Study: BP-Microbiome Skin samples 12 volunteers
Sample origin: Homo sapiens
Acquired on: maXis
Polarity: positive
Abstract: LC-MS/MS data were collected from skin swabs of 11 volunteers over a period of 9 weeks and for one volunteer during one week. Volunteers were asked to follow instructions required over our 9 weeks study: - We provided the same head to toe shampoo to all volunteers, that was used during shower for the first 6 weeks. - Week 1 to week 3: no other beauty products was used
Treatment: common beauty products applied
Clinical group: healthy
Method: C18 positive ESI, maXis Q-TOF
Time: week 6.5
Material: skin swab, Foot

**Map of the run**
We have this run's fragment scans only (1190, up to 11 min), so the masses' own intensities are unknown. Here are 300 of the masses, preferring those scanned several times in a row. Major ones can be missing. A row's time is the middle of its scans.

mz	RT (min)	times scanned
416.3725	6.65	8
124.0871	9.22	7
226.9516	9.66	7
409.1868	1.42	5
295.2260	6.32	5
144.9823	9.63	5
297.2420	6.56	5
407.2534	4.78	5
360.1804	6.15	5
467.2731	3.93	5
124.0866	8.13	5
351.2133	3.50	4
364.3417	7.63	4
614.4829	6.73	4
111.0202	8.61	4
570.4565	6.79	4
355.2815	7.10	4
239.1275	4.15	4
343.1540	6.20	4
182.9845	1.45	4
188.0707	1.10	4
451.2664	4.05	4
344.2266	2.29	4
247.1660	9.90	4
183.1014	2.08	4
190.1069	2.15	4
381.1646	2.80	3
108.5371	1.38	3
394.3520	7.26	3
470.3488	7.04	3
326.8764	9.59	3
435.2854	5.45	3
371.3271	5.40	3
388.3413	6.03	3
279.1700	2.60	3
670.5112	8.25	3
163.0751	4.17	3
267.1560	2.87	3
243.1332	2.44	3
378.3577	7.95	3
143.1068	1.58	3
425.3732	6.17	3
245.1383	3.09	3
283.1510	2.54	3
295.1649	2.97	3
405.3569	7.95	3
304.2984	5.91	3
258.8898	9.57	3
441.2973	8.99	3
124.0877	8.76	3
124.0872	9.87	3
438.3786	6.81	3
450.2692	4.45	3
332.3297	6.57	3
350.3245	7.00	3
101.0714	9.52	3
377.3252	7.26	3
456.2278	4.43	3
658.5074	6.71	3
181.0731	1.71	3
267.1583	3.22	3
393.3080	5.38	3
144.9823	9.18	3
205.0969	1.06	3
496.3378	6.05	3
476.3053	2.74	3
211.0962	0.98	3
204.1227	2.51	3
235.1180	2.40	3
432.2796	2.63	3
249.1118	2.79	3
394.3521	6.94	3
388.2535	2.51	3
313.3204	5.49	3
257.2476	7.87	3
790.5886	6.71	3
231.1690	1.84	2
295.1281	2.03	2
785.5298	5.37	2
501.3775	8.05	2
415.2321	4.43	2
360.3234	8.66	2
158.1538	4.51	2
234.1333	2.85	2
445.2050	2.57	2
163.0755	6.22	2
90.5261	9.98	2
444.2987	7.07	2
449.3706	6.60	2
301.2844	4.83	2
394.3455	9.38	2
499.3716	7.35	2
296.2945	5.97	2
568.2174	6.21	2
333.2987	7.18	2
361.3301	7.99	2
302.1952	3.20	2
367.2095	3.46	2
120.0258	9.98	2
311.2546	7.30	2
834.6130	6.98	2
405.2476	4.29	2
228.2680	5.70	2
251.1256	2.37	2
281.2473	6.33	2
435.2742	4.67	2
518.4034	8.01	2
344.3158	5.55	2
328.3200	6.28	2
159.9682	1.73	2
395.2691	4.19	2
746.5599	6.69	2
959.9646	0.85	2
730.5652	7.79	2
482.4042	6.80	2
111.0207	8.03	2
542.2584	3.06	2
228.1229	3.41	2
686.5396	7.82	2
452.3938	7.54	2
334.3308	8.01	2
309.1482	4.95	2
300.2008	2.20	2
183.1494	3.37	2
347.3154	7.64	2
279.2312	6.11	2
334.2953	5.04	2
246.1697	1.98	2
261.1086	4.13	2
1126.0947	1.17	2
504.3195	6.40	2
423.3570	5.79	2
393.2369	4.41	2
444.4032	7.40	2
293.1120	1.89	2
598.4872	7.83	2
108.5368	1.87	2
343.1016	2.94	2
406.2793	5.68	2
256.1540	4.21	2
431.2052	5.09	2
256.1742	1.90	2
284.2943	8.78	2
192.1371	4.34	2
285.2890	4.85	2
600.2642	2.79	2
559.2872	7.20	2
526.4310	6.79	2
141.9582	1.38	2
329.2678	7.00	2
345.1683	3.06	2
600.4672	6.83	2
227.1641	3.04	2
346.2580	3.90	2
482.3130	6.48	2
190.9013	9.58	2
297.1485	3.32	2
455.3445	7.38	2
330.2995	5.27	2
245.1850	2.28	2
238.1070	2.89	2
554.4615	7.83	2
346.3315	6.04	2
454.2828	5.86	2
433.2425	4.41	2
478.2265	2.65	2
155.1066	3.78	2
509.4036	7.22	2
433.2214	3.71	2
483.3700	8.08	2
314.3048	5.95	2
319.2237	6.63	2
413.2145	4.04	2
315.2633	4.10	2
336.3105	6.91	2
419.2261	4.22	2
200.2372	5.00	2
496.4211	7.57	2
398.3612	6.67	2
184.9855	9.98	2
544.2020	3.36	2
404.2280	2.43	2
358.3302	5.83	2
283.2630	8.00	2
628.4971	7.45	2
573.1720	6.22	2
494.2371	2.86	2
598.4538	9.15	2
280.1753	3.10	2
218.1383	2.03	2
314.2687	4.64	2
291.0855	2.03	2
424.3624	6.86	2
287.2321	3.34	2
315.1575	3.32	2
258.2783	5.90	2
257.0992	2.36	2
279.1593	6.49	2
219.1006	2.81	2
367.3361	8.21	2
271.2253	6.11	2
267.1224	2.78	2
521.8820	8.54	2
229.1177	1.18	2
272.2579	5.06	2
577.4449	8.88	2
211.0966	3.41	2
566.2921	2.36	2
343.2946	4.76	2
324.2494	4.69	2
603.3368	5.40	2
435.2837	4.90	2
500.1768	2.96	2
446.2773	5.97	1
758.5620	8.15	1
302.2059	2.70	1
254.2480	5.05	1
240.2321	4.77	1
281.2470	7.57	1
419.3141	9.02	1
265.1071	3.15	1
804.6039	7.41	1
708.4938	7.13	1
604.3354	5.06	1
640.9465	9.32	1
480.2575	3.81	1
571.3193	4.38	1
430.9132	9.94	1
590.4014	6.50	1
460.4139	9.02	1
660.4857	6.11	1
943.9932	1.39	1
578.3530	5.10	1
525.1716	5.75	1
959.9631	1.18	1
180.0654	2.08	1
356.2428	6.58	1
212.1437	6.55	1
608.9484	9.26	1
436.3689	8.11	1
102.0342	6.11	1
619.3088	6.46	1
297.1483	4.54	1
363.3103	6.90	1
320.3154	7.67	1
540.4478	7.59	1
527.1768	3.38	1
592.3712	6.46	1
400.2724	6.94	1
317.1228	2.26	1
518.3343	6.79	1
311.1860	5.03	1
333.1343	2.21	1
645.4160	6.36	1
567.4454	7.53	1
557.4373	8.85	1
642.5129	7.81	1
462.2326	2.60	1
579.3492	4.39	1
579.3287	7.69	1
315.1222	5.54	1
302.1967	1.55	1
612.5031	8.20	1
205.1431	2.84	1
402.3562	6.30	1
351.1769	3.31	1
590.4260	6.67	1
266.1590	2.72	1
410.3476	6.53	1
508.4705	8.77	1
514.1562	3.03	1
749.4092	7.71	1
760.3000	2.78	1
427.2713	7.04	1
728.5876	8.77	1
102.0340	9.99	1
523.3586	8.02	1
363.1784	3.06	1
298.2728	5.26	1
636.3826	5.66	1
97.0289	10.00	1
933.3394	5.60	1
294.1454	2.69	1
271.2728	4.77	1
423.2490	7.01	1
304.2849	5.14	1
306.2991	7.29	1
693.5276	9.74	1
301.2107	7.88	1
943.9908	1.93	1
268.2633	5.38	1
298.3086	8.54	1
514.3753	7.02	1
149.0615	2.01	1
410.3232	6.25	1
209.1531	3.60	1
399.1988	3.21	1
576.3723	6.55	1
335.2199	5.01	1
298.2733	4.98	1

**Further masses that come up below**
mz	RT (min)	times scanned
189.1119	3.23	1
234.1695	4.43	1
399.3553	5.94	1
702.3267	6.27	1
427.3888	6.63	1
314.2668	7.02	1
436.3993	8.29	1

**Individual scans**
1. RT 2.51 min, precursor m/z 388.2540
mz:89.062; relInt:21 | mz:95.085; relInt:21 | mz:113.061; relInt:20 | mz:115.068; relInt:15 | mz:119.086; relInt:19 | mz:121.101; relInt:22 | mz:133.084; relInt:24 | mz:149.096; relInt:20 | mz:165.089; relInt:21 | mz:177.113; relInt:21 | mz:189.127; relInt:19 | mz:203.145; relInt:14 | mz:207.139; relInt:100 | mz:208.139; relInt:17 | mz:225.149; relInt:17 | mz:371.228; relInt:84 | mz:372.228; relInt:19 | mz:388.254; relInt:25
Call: [M+NH4]+ of C16H34O9, probably Octaethylene glycol, OCCOCCOCCOCCOCCOCCOCCOCCO. A better scan would help confirm this. Estimated probability 0.78.
Structure candidates for C16H34O9 [M+NH4]+, most likely first: Octaethylene glycol, OCCOCCOCCOCCOCCOCCOCCOCCO: 0.78; other: 0.22
Peak formulas, by exact mass: 388.254 precursor; 371.228 C16H35O9+ (NH3 lost); 225.149 C13H21O3+; 207.139 C13H19O2+; 189.127 C13H17O+; 177.113 C8H17O4+ (piece *CCOCCOCCOCCO); 165.089 C10H13O2+; 149.096 C10H13O+; 121.101 C9H13+; 119.086 C9H11+; 113.061 C6H9O2+; 95.085 C7H11+

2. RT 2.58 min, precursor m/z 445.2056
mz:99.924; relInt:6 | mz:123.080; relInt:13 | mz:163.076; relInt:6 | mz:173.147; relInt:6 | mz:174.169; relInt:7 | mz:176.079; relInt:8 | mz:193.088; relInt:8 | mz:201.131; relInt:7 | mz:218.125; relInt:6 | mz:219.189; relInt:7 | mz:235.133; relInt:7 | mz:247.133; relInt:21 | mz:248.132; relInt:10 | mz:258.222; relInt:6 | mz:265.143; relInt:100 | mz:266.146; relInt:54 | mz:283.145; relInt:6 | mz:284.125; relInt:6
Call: Tentatively dihydrophaseic acid 4-O-glucoside, CC(C=CC1(O)C2(C)COC1(C)CC(OC1OC(CO)C(O)C(O)C1O)C2)=CC(=O)O or a related isomer (C21H32O10, [M+H]+). Estimated probability 0.63.
Peak formulas, by exact mass: 265.143 C15H21O4+; 247.133 C15H19O3+; 235.133 C14H19O3+; 163.076 C10H11O2+; 123.080 C8H11O+

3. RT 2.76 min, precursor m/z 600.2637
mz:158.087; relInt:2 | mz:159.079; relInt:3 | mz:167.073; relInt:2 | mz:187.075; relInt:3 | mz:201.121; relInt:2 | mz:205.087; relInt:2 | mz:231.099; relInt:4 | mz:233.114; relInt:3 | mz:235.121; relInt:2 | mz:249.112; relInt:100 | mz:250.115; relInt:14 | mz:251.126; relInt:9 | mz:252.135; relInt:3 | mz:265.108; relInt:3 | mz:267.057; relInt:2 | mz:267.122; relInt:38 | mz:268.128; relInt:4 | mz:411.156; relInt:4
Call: C28H38O13, [M+NH4]+: Lyoniresinol 9'-glucoside or an isomer (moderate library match). COc1cc(C2c3c(cc(OC)c(O)c3OC)CC(CO)C2COC2OC(CO)C(O)C(O)C2O)cc(OC)c1O Could also be COc1cc(C2c3c(cc(OC)c(O)c3OC)CC(COC3OC(CO)C(O)C(O)C3O)C2CO)cc(OC)c1O.
Peak formulas, by exact mass: 267.122 C14H19O5+; 251.126 C14H19O4+; 249.112 C14H17O4+; 187.075 C12H11O2+; 159.079 C11H11O+

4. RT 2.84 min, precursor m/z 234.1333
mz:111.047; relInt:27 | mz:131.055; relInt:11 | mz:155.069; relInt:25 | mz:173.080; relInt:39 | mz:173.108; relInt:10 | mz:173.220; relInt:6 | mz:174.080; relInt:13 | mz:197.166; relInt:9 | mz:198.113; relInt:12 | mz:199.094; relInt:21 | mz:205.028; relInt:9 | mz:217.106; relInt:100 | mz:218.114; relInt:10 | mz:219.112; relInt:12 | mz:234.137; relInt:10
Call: [M+NH4]+ of C10H16O5, probably Lactone G (AA-DEG), O=C1CCCCC(=O)OCCOCCO1. Estimated probability 0.81.
Structure candidates for C10H16O5 [M+NH4]+, most likely first: Lactone G (AA-DEG), O=C1CCCCC(=O)OCCOCCO1: 0.81; other: 0.19
Peak formulas, by exact mass: 217.106 C10H17O5+ (NH3 lost); 198.113 C10H16NO3+ (2 H2O lost); 173.080 C8H13O4+ (C2H7NO lost); 155.069 C8H11O3+

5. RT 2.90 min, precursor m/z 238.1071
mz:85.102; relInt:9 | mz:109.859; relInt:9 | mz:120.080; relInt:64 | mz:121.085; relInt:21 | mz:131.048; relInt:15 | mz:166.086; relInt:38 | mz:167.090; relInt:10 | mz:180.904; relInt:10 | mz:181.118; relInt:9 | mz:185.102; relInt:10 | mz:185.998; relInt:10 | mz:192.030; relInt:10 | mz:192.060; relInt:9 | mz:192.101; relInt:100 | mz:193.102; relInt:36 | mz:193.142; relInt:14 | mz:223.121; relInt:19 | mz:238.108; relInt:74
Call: Likely N-lactoyl-phenylalanine, CC(O)C(=O)NC(Cc1ccccc1)C(=O)O or a close isomer (C12H15NO4, [M+H]+). Estimated probability 0.74. Class: Carboxylic acids and derivatives.
Structure candidates for C12H15NO4 [M+H]+, most likely first: N-lactoyl-phenylalanine, CC(O)C(=O)NC(Cc1ccccc1)C(=O)O: 0.43; 2-[(2-methoxyacetyl)amino]-3-phenylpropanoic acid, COCC(=O)NC(Cc1ccccc1)C(=O)O: 0.06; other: 0.51
Peak formulas, by exact mass: 238.108 precursor; 192.101 C11H14NO2+ (CH2O2 lost); 166.086 C9H12NO2+ (C3H4O2 lost); 131.048 C9H7O+; 120.080 C8H10N+; 85.102 C6H13+

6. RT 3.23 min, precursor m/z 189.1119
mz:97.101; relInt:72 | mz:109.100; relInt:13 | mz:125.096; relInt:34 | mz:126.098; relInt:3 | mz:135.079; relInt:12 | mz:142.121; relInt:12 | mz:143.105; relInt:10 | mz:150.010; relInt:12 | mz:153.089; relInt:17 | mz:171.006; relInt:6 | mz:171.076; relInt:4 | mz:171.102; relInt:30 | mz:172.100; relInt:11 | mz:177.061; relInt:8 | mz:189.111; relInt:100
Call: Tentatively Azelaic acid, O=C(O)CCCCCCCC(=O)O (C9H16O4, [M+H]+). Estimated probability 0.66. Class: Fatty Acyls.
Structure candidates for C9H16O4 [M+H]+, most likely first: Azelaic acid, O=C(O)CCCCCCCC(=O)O: 0.66; other: 0.34
Peak formulas, by exact mass: 189.111 precursor; 171.102 C9H15O3+ (H2O lost); 143.105 C8H15O2+ (CH2O2 lost); 135.079 C9H11O+ (3 H2O lost); 125.096 C8H13O+ (CH2O2 + H2O lost); 109.100 C8H13+ (CH4O4 lost); 97.101 C7H13+ (C2H4O4 lost)

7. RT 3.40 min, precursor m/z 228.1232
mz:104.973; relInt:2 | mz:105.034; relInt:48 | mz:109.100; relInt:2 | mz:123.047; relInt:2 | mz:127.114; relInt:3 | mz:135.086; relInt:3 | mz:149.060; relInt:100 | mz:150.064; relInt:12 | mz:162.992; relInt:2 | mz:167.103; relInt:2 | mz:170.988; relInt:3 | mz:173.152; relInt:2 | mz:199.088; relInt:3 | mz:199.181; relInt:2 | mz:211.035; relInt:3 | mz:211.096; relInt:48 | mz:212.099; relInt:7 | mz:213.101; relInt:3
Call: [M+NH4]+ of C11H14O4, probably 2-(2-Hydroxyethoxy)ethyl benzoate, O=C(OCCOCCO)c1ccccc1. Estimated probability 0.80. Class: Benzene and substituted derivatives.
Structure candidates for C11H14O4 [M+NH4]+, most likely first: 2-(2-Hydroxyethoxy)ethyl benzoate, O=C(OCCOCCO)c1ccccc1: 0.80; other: 0.20
Peak formulas, by exact mass: 211.096 C11H15O4+ (NH3 lost); 149.060 C9H9O2+ (piece *CCOC(=O)c1ccccc1); 105.034 C7H5O+ benzoyl

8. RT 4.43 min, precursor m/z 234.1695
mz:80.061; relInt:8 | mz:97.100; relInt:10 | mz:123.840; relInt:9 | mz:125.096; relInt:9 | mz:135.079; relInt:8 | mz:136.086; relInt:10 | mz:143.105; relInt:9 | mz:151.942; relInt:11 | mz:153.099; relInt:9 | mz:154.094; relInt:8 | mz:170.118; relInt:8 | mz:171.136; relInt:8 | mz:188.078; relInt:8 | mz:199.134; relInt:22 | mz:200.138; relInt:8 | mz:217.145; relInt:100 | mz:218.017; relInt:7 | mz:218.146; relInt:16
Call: Tentatively azelaic acid monoethyl ester, CCOC(=O)CCCCCCCC(=O)O (C11H20O4, [M+NH4]+). A better scan would help confirm this. Estimated probability 0.58.
Structure candidates for C11H20O4 [M+NH4]+, most likely first: azelaic acid monoethyl ester, CCOC(=O)CCCCCCCC(=O)O: 0.58; other: 0.42
Peak formulas, by exact mass: 217.145 C11H21O4+ (NH3 lost); 199.134 C11H19O3+ (H2O + NH3 lost); 170.118 C9H16NO2+; 135.079 C9H11O+; 125.096 C8H13O+; 97.100 C7H13+

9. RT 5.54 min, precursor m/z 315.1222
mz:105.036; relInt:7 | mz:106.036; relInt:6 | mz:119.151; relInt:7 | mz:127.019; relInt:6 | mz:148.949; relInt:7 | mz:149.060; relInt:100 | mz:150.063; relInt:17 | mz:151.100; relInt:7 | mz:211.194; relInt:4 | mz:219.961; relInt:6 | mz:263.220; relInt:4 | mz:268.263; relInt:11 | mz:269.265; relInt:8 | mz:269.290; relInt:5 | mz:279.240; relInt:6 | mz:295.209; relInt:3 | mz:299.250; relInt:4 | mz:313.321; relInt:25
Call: [M+H]+ of C18H18O5, probably Diethylene glycol dibenzoate, O=C(OCCOCCOC(=O)c1ccccc1)c1ccccc1. Estimated probability 0.82.
Structure candidates for C18H18O5 [M+H]+, most likely first: Diethylene glycol dibenzoate, O=C(OCCOCCOC(=O)c1ccccc1)c1ccccc1: 0.82; other: 0.18
Peak formulas, by exact mass: 149.060 C9H9O2+ (piece *CCOC(=O)c1ccccc1)

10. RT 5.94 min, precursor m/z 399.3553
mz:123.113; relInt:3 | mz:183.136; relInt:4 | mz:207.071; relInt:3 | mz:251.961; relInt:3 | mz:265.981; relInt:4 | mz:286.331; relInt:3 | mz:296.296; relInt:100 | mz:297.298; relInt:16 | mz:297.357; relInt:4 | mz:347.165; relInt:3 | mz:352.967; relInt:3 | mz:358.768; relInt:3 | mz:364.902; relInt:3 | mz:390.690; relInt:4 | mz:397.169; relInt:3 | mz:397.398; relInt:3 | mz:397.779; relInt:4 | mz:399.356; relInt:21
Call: Likely pendecamaine, CCCCCCCCCCCCCCCC(=O)NCCC[N+](C)(C)CC(=O)[O-] or a close isomer (C23H46N2O3, [M+H]+). A better scan would help confirm this. Estimated probability 0.75.
Peak formulas, by exact mass: 399.356 precursor; 296.296 C19H38NO+

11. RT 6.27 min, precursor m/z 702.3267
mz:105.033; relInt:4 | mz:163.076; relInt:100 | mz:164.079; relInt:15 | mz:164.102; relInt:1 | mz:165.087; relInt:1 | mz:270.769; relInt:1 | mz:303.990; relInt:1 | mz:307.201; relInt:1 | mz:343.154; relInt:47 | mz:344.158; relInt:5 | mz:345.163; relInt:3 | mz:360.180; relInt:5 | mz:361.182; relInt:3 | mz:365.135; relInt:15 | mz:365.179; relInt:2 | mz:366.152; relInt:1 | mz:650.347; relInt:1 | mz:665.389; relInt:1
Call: Tentatively Di(propylene glycol) dibenzoate, CC(COCC(C)OC(=O)c1ccccc1)OC(=O)c1ccccc1 or a related isomer (C20H22O5, [2M+NH4]+). Another ion of the same compound would help confirm this. Estimated probability 0.51.
Peak formulas, by exact mass: 360.180 C20H26NO5+; 343.154 C20H23O5+; 163.076 C10H11O2+

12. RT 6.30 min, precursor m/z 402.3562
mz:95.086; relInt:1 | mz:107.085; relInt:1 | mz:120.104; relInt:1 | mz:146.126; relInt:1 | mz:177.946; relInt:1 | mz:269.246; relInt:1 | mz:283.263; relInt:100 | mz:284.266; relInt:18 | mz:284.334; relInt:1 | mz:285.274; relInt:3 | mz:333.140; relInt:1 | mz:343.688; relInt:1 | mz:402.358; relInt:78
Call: Likely 2-hexadecanoyloxyethyl-bis(2-hydroxyethyl)-methylazanium, CCCCCCCCCCCCCCCC(=O)OCC[N+](C)(CCO)CCO or a close isomer (C23H48NO4, [M]+). Estimated probability 0.70.
Peak formulas, by exact mass: 402.358 precursor; 283.263 C18H35O2+

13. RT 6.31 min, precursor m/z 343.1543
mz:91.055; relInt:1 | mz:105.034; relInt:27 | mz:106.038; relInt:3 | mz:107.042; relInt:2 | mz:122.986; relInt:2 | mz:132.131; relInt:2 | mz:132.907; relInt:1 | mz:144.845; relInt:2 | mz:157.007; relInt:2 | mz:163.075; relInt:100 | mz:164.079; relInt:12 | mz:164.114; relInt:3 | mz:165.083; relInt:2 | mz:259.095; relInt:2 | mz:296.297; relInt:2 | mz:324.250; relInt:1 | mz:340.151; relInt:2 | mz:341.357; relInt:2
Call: Appears at about the same time as scan 11, and together they fit one molecule, C20H22O5, as [2M+NH4]+ there and [M+H]+ here. Likely Di(propylene glycol) dibenzoate, CC(COCC(C)OC(=O)c1ccccc1)OC(=O)c1ccccc1 or a close isomer (C20H22O5, [M+H]+). A better scan would help confirm this. Estimated probability 0.70.
Structure candidates for C20H22O5 [M+H]+, most likely first: Di(propylene glycol) dibenzoate, CC(COCC(C)OC(=O)c1ccccc1)OC(=O)c1ccccc1: 0.47; 2-(2-benzoyloxypropoxy)propyl benzoate, CC(COC(=O)c1ccccc1)OCC(C)OC(=O)c1ccccc1: 0.05; 3-(3-benzoyloxypropoxy)propyl benzoate, O=C(OCCCOCCCOC(=O)c1ccccc1)c1ccccc1: 0.05; other: 0.43
Peak formulas, by exact mass: 163.075 C10H11O2+; 105.034 C7H5O+

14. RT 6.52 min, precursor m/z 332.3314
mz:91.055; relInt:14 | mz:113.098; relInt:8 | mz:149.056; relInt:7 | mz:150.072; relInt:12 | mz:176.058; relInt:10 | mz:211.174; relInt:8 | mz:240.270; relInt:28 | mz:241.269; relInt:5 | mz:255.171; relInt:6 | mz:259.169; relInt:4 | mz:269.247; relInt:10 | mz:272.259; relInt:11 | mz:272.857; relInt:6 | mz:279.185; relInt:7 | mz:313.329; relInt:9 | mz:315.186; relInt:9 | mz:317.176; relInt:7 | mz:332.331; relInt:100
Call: [M]+ of C23H42N: Benzyl-dimethyl-tetradecylammonium, CCCCCCCCCCCCCC[N+](C)(C)Cc1ccccc1, or an isomer much like it.

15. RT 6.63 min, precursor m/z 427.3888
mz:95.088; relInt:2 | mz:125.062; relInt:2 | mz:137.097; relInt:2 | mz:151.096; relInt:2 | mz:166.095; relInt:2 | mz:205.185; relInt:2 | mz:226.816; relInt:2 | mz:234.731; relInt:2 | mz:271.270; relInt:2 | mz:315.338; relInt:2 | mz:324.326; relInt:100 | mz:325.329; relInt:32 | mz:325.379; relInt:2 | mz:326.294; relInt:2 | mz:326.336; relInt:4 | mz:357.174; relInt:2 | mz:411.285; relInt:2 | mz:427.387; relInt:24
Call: Tentatively carboxymethyl-dimethyl-[3-(octadecanoylamino)propyl]azanium, CCCCCCCCCCCCCCCCCC(=O)NCCC[N+](C)(C)CC(=O)[O-] or a related isomer (C25H50N2O3, [M+H]+). A better scan would help confirm this. Estimated probability 0.55.
Peak formulas, by exact mass: 427.387 precursor; 324.326 C21H42NO+

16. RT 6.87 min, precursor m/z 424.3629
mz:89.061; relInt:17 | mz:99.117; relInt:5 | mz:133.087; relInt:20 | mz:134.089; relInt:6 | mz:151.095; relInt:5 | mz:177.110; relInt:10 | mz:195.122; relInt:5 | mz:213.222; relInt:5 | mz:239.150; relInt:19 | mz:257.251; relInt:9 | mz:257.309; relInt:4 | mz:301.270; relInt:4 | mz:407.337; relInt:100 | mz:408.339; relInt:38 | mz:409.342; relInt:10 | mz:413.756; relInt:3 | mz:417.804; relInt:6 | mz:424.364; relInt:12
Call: Likely Laureth-5, CCCCCCCCCCCCOCCOCCOCCOCCOCCO or a close isomer (C22H46O6, [M+NH4]+). Estimated probability 0.78. Class: Organooxygen compounds.
Peak formulas, by exact mass: 424.364 precursor; 407.337 C22H47O6+ (NH3 lost); 239.150 C10H23O6+; 213.222 C14H29O+; 195.122 C8H19O5+; 151.095 C6H15O4+; 99.117 C7H15+

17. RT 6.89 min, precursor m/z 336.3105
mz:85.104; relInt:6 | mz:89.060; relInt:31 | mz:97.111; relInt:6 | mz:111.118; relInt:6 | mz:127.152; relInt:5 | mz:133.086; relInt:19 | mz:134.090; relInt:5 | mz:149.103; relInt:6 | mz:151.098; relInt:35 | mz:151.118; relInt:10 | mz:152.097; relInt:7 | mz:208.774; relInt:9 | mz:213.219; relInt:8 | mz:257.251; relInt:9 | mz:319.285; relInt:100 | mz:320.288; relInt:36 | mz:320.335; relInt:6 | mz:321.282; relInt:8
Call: Tentatively Triethylene Glycol Monododecyl Ether, CCCCCCCCCCCCOCCOCCOCCO or a related isomer (C18H38O4, [M+NH4]+). A better scan would help confirm this. Estimated probability 0.56.
Peak formulas, by exact mass: 319.285 C18H39O4+ (NH3 lost); 111.118 C8H15+

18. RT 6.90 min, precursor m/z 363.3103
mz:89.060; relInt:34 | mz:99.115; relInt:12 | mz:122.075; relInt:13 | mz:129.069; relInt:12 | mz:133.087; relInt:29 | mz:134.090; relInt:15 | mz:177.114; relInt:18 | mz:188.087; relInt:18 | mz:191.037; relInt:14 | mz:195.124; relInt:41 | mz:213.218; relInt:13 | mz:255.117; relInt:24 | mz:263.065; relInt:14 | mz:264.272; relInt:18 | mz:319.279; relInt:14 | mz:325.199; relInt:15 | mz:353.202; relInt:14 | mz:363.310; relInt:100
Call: Tentatively 3,6,9,12-Tetraoxatetracosan-1-ol, CCCCCCCCCCCCOCCOCCOCCOCCO or a related isomer (C20H42O5, [M+H]+). Some main peaks are unassigned, so the spectrum may be mixed.

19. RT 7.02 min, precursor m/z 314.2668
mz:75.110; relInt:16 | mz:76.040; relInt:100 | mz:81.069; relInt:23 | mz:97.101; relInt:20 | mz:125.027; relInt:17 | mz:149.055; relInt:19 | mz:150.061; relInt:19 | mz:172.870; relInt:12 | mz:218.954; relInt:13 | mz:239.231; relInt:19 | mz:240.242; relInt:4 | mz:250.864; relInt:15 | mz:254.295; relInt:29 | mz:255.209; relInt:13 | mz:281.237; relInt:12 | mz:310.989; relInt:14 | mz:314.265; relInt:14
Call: Tentatively N-palmitoylglycine, CCCCCCCCCCCCCCCC(=O)NCC(=O)O or a related isomer (C18H35NO3, [M+H]+).

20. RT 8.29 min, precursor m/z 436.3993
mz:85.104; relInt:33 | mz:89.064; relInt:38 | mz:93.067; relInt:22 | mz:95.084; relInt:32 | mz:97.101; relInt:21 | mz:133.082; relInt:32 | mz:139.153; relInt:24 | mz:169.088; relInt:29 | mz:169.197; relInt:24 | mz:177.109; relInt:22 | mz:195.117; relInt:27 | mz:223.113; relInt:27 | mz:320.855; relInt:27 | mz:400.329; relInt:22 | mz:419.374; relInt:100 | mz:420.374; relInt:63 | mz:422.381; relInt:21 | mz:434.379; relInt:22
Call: Likely 2-[2-[2-(2-hexadecoxyethoxy)ethoxy]ethoxy]ethanol, CCCCCCCCCCCCCCCCOCCOCCOCCOCCO or a close isomer (C24H50O5, [M+NH4]+).

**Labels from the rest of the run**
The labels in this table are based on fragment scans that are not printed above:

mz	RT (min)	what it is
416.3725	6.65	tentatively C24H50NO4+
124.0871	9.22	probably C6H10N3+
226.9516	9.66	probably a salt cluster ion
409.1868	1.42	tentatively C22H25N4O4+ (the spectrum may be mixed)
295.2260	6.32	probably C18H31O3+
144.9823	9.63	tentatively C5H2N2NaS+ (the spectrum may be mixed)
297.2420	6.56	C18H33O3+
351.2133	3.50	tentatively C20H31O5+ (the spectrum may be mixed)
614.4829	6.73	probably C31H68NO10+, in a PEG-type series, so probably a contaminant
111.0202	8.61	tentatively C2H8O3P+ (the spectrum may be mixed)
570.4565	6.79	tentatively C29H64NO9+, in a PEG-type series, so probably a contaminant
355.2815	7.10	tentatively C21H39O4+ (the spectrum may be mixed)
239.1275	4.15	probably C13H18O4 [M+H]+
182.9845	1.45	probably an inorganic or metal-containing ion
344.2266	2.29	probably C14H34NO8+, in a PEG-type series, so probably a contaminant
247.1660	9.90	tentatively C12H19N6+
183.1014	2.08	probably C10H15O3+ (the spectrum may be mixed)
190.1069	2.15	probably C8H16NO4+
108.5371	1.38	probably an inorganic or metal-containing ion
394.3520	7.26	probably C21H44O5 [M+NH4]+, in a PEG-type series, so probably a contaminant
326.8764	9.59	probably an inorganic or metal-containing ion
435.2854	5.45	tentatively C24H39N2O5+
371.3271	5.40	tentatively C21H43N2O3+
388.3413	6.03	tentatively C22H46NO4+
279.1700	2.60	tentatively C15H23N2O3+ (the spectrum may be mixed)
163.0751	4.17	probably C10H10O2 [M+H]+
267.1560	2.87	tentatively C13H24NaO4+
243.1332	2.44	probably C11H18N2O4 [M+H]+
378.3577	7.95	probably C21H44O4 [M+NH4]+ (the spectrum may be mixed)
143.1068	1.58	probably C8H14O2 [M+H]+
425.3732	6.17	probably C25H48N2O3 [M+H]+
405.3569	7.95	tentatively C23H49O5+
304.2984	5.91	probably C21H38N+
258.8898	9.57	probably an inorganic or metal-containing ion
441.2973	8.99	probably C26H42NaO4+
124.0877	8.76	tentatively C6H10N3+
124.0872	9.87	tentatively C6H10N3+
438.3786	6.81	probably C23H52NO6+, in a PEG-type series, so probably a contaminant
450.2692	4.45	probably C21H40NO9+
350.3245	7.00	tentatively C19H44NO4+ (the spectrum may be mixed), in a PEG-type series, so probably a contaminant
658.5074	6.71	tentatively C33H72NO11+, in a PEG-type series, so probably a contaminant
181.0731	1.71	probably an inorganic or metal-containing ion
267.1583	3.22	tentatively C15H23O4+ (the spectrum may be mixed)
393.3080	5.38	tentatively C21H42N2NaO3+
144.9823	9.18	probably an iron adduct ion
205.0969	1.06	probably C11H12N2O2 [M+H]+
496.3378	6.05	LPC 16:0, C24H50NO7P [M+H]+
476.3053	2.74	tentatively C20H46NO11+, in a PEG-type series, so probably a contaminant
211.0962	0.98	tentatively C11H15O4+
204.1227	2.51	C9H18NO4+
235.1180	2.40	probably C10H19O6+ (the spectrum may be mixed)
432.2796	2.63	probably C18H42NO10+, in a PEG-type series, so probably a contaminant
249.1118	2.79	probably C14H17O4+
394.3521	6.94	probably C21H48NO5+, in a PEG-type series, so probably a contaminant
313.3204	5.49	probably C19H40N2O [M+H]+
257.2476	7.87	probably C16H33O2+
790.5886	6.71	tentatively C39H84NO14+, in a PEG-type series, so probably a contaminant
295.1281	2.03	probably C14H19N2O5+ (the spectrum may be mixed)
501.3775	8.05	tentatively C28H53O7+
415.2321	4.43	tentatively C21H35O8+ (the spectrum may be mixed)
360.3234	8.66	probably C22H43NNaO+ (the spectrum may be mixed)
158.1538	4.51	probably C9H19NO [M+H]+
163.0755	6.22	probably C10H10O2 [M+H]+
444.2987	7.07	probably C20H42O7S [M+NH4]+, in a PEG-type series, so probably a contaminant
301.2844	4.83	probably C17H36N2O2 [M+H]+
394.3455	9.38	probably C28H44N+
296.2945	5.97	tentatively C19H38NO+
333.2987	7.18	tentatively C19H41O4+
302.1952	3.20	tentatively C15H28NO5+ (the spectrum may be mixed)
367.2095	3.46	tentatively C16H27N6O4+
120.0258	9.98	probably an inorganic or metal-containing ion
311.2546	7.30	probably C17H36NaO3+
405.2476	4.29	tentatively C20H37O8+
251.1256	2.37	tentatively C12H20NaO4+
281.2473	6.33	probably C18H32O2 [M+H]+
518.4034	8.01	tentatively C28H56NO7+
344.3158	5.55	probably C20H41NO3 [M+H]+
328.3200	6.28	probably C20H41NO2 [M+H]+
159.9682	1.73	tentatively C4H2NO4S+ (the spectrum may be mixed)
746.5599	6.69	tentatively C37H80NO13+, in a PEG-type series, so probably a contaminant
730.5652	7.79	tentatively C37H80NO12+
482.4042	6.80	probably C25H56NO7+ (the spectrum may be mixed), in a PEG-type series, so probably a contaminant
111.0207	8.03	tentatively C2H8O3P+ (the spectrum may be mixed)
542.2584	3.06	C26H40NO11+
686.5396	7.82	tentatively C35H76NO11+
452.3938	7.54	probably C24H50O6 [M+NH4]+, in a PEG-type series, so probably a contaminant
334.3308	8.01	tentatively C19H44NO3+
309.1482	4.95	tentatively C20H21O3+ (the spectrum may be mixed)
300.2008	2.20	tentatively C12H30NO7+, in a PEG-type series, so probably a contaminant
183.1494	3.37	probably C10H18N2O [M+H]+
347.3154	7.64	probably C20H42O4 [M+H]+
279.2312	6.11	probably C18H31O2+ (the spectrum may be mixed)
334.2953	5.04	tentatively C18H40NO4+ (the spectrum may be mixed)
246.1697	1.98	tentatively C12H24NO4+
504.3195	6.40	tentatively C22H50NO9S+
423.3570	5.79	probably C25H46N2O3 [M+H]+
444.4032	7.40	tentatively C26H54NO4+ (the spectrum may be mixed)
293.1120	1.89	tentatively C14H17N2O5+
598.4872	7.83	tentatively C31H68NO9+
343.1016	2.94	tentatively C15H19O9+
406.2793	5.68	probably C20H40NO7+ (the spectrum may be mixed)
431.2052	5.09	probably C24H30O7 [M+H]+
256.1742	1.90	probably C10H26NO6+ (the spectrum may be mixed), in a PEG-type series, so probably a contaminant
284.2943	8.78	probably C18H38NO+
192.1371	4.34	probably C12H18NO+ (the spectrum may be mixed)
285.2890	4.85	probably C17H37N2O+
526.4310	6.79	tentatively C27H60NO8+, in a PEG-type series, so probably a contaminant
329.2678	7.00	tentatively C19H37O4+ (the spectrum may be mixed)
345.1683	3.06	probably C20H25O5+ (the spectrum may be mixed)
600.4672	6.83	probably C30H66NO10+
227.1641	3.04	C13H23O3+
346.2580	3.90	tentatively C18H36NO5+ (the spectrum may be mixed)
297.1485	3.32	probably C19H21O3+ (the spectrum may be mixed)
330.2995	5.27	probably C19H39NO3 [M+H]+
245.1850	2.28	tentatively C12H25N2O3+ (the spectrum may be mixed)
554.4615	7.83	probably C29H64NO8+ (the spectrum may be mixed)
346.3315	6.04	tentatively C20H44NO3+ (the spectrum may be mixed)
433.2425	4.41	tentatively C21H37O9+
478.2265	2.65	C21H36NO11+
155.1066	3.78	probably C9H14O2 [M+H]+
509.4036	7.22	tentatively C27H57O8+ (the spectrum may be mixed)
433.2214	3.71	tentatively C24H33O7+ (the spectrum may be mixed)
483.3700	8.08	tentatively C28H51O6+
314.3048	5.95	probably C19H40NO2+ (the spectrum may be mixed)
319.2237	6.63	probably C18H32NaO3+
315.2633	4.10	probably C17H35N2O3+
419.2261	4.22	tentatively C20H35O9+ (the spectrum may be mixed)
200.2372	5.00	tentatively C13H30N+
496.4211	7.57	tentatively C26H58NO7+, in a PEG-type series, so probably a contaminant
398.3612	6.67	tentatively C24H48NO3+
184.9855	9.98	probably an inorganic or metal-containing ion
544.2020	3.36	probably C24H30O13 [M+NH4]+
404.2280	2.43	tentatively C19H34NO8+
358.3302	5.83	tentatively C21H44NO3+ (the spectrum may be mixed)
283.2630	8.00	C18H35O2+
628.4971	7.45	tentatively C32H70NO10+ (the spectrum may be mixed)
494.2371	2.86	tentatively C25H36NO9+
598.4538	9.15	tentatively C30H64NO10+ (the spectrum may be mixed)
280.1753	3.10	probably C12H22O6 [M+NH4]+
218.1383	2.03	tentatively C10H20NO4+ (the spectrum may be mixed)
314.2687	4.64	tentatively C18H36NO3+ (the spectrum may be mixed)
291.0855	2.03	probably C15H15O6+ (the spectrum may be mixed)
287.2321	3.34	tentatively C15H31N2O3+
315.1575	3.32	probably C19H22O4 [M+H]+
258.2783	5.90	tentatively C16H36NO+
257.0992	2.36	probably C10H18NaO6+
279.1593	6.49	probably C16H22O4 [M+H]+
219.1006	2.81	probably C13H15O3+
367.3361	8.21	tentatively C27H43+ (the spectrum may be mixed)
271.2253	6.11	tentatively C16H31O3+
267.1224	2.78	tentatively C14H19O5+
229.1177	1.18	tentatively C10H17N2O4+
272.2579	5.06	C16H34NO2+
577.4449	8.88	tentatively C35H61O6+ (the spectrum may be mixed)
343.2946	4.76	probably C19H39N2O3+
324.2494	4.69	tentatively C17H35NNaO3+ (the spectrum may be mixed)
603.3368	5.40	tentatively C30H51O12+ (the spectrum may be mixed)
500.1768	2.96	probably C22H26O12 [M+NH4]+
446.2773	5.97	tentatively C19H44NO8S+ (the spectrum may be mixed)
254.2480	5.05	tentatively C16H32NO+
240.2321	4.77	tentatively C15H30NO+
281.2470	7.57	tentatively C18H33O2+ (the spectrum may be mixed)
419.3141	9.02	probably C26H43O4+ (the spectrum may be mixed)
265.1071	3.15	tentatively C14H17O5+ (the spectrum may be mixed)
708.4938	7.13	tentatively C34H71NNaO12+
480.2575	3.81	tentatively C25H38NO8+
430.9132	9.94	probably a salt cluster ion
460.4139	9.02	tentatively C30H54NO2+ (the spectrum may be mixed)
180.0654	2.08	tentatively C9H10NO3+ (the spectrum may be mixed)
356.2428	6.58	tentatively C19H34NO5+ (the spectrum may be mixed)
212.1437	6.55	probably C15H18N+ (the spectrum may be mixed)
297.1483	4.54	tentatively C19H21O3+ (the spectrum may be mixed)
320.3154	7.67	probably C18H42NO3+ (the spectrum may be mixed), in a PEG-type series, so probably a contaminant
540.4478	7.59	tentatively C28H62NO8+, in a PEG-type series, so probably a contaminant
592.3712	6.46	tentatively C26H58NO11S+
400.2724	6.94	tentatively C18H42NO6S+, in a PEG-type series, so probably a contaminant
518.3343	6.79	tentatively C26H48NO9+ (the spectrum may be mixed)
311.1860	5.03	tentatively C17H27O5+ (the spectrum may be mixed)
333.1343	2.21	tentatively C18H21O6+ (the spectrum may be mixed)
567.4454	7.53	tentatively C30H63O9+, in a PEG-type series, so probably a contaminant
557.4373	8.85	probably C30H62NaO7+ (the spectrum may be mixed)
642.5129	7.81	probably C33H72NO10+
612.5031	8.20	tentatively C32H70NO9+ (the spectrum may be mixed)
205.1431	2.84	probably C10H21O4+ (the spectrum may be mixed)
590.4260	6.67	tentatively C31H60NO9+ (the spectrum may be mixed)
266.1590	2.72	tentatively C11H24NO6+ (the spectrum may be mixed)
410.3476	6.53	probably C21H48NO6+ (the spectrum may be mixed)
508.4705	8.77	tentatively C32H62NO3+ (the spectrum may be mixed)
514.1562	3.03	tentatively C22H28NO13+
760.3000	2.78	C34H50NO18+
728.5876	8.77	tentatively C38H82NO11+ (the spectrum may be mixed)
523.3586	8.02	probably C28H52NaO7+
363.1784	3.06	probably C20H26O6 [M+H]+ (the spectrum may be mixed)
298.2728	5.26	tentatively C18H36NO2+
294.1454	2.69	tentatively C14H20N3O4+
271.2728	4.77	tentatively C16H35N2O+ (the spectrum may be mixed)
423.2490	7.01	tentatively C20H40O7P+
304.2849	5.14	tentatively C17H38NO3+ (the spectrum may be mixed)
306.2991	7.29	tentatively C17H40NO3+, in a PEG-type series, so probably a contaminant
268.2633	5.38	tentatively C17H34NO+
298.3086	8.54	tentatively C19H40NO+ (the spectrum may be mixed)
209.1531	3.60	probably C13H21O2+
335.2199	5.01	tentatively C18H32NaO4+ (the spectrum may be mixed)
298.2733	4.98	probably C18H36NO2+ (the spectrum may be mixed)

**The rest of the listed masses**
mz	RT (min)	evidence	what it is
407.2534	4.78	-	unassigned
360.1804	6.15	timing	probably [M+NH4]+ of the molecule that gives 343.1540 (likely Di(propylene glycol) dibenzoate or an isomer), usually a lab contaminant
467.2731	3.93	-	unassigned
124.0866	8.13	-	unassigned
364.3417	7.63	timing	probably [M+NH4]+ of the molecule that gives 347.3154 (C20H42O4)
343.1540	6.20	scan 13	likely Di(propylene glycol) dibenzoate or an isomer, C20H22O5 [M+H]+, usually a lab contaminant
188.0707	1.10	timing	probably [M+H-NH3]+ of the molecule that gives 205.0969 (C11H12N2O2)
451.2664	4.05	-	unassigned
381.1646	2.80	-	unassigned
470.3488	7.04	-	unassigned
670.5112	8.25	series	likely an ethoxylated polymer, one of a series 44.026 Da apart in neutral mass
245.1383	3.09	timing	probably [M+H-H2O]+ of the molecule that gives 280.1753 (C12H22O6)
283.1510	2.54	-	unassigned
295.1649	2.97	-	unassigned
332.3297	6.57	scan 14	likely Benzyl-dimethyl-tetradecylammonium or an isomer, C23H42N [M]+, usually a lab contaminant
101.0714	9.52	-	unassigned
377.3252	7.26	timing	probably [M+H]+ of the molecule that gives 394.3520 (C21H44O5), in a PEG-type series, so probably a contaminant
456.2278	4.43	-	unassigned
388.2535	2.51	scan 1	likely Octaethylene glycol, C16H34O9 [M+NH4]+, usually a lab contaminant
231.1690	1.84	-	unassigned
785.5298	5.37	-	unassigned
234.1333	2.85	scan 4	likely Lactone G (AA-DEG), C10H16O5 [M+NH4]+, usually a lab contaminant
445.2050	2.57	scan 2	tentatively dihydrophaseic acid 4-O-glucoside or an isomer, C21H32O10 [M+H]+
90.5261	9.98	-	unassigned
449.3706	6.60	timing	probably [M+Na]+ of the molecule that gives 427.3888 (C25H50N2O3), usually a lab contaminant
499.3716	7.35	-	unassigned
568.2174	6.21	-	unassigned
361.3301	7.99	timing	probably [M+H]+ of the molecule that gives 378.3577 (C21H44O4)
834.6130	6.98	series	likely an ethoxylated polymer, one of a series 44.026 Da apart in neutral mass
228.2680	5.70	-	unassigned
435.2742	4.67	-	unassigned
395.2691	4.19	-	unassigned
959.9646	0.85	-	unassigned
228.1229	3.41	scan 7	likely 2-(2-Hydroxyethoxy)ethyl benzoate, C11H14O4 [M+NH4]+, usually a lab contaminant
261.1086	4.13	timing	probably [M+Na]+ of the molecule that gives 239.1275 (C13H18O4)
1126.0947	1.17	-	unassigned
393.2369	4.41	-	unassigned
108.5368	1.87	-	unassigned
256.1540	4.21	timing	probably [M+NH4]+ of the molecule that gives 239.1275 (C13H18O4)
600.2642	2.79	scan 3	tentatively Lyoniresinol 9'-glucoside or an isomer, C28H38O13 [M+NH4]+
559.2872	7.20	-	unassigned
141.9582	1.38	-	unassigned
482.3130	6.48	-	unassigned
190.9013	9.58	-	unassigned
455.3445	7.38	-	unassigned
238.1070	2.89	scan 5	likely N-lactoyl-phenylalanine or an isomer, C12H15NO4 [M+H]+
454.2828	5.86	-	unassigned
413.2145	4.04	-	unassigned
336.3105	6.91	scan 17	tentatively Triethylene Glycol Monododecyl Ether or an isomer, C18H38O4 [M+NH4]+, usually a lab contaminant
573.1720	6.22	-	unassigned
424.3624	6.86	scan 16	likely Laureth-5 or an isomer, C22H46O6 [M+NH4]+, usually a lab contaminant
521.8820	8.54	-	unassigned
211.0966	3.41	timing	probably [M+H]+ of the molecule that gives 228.1229 (likely 2-(2-Hydroxyethoxy)ethyl benzoate), usually a lab contaminant
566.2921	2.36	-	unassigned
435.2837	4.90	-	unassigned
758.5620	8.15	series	likely an ethoxylated polymer, one of a series 44.026 Da apart in neutral mass
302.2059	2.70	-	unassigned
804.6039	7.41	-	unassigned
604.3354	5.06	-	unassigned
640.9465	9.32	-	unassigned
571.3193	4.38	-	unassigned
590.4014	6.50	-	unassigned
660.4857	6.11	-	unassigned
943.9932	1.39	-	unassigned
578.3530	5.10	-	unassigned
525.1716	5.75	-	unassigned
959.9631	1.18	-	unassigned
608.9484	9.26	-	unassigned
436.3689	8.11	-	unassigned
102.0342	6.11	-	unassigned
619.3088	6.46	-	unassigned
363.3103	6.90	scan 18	tentatively 3,6,9,12-Tetraoxatetracosan-1-ol or an isomer, C20H42O5 [M+H]+ (the spectrum may be mixed), usually a lab contaminant
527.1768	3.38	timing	probably [M+H]+ of the molecule that gives 544.2020 (C24H30O13)
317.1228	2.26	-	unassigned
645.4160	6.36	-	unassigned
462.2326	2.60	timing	probably [M+NH4]+ of the molecule that gives 445.2050 (tentatively dihydrophaseic acid 4-O-glucoside or an isomer)
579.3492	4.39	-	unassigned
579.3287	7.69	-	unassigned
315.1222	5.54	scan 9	likely Diethylene glycol dibenzoate, C18H18O5 [M+H]+, usually a lab contaminant
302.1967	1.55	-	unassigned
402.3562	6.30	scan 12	likely 2-hexadecanoyloxyethyl-bis(2-hydroxyethyl)-methylazanium or an isomer, C23H48NO4 [M]+, usually a lab contaminant
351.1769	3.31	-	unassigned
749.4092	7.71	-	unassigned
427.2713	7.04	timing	probably [M+H]+ of the molecule that gives 444.2987 (C20H42O7S), in a PEG-type series, so probably a contaminant
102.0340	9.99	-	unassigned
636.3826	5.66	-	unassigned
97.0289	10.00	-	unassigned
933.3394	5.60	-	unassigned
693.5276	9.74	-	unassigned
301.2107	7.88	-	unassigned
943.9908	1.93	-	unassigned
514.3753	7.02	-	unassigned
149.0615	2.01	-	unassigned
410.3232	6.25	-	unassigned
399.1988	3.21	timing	probably [2M+Na]+ of the molecule that gives 189.1119 (tentatively Azelaic acid)
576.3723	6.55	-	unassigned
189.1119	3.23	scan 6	tentatively Azelaic acid, C9H16O4 [M+H]+
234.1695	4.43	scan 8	tentatively azelaic acid monoethyl ester, C11H20O4 [M+NH4]+
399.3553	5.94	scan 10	likely pendecamaine or an isomer, C23H46N2O3 [M+H]+, usually a lab contaminant
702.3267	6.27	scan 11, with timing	probably [2M+NH4]+ of the molecule that gives 343.1540 (likely Di(propylene glycol) dibenzoate or an isomer), usually a lab contaminant
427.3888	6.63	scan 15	tentatively carboxymethyl-dimethyl-[3-(octadecanoylamino)propyl]azanium or an isomer, C25H50N2O3 [M+H]+, usually a lab contaminant
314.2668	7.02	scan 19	tentatively N-palmitoylglycine or an isomer, C18H35NO3 [M+H]+
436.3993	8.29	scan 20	likely 2-[2-[2-(2-hexadecoxyethoxy)ethoxy]ethoxy]ethanol or an isomer, C24H50O5 [M+NH4]+, usually a lab contaminant

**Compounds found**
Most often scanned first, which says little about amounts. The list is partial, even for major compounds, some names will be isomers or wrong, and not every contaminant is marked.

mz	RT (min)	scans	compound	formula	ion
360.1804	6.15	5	likely Di(propylene glycol) dibenzoate or an isomer, usually a lab contaminant	C20H22O5	probably [M+NH4]+
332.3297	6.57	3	likely Benzyl-dimethyl-tetradecylammonium or an isomer, usually a lab contaminant	C23H42N	[M]+
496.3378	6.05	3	LPC 16:0	C24H50NO7P	[M+H]+
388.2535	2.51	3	likely Octaethylene glycol, usually a lab contaminant	C16H34O9	[M+NH4]+
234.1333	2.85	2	likely Lactone G (AA-DEG), usually a lab contaminant	C10H16O5	[M+NH4]+
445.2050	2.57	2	tentatively dihydrophaseic acid 4-O-glucoside or an isomer	C21H32O10	[M+H]+
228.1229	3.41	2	likely 2-(2-Hydroxyethoxy)ethyl benzoate, usually a lab contaminant	C11H14O4	[M+NH4]+
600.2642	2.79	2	tentatively Lyoniresinol 9'-glucoside or an isomer	C28H38O13	[M+NH4]+
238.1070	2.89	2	likely N-lactoyl-phenylalanine or an isomer	C12H15NO4	[M+H]+
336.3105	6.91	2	tentatively Triethylene Glycol Monododecyl Ether or an isomer, usually a lab contaminant	C18H38O4	[M+NH4]+
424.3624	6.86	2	likely Laureth-5 or an isomer, usually a lab contaminant	C22H46O6	[M+NH4]+
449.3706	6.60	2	tentatively carboxymethyl-dimethyl-[3-(octadecanoylamino)propyl]azanium or an isomer, usually a lab contaminant	C25H50N2O3	probably [M+Na]+
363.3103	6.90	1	tentatively 3,6,9,12-Tetraoxatetracosan-1-ol or an isomer (the spectrum may be mixed), usually a lab contaminant	C20H42O5	[M+H]+
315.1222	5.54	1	likely Diethylene glycol dibenzoate, usually a lab contaminant	C18H18O5	[M+H]+
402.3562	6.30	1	likely 2-hexadecanoyloxyethyl-bis(2-hydroxyethyl)-methylazanium or an isomer, usually a lab contaminant	C23H48NO4	[M]+
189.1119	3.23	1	tentatively Azelaic acid	C9H16O4	[M+H]+
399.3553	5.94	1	likely pendecamaine or an isomer, usually a lab contaminant	C23H46N2O3	[M+H]+
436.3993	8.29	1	likely 2-[2-[2-(2-hexadecoxyethoxy)ethoxy]ethoxy]ethanol or an isomer, usually a lab contaminant	C24H50O5	[M+NH4]+
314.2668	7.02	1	tentatively N-palmitoylglycine or an isomer	C18H35NO3	[M+H]+
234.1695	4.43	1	tentatively azelaic acid monoethyl ester	C11H20O4	[M+NH4]+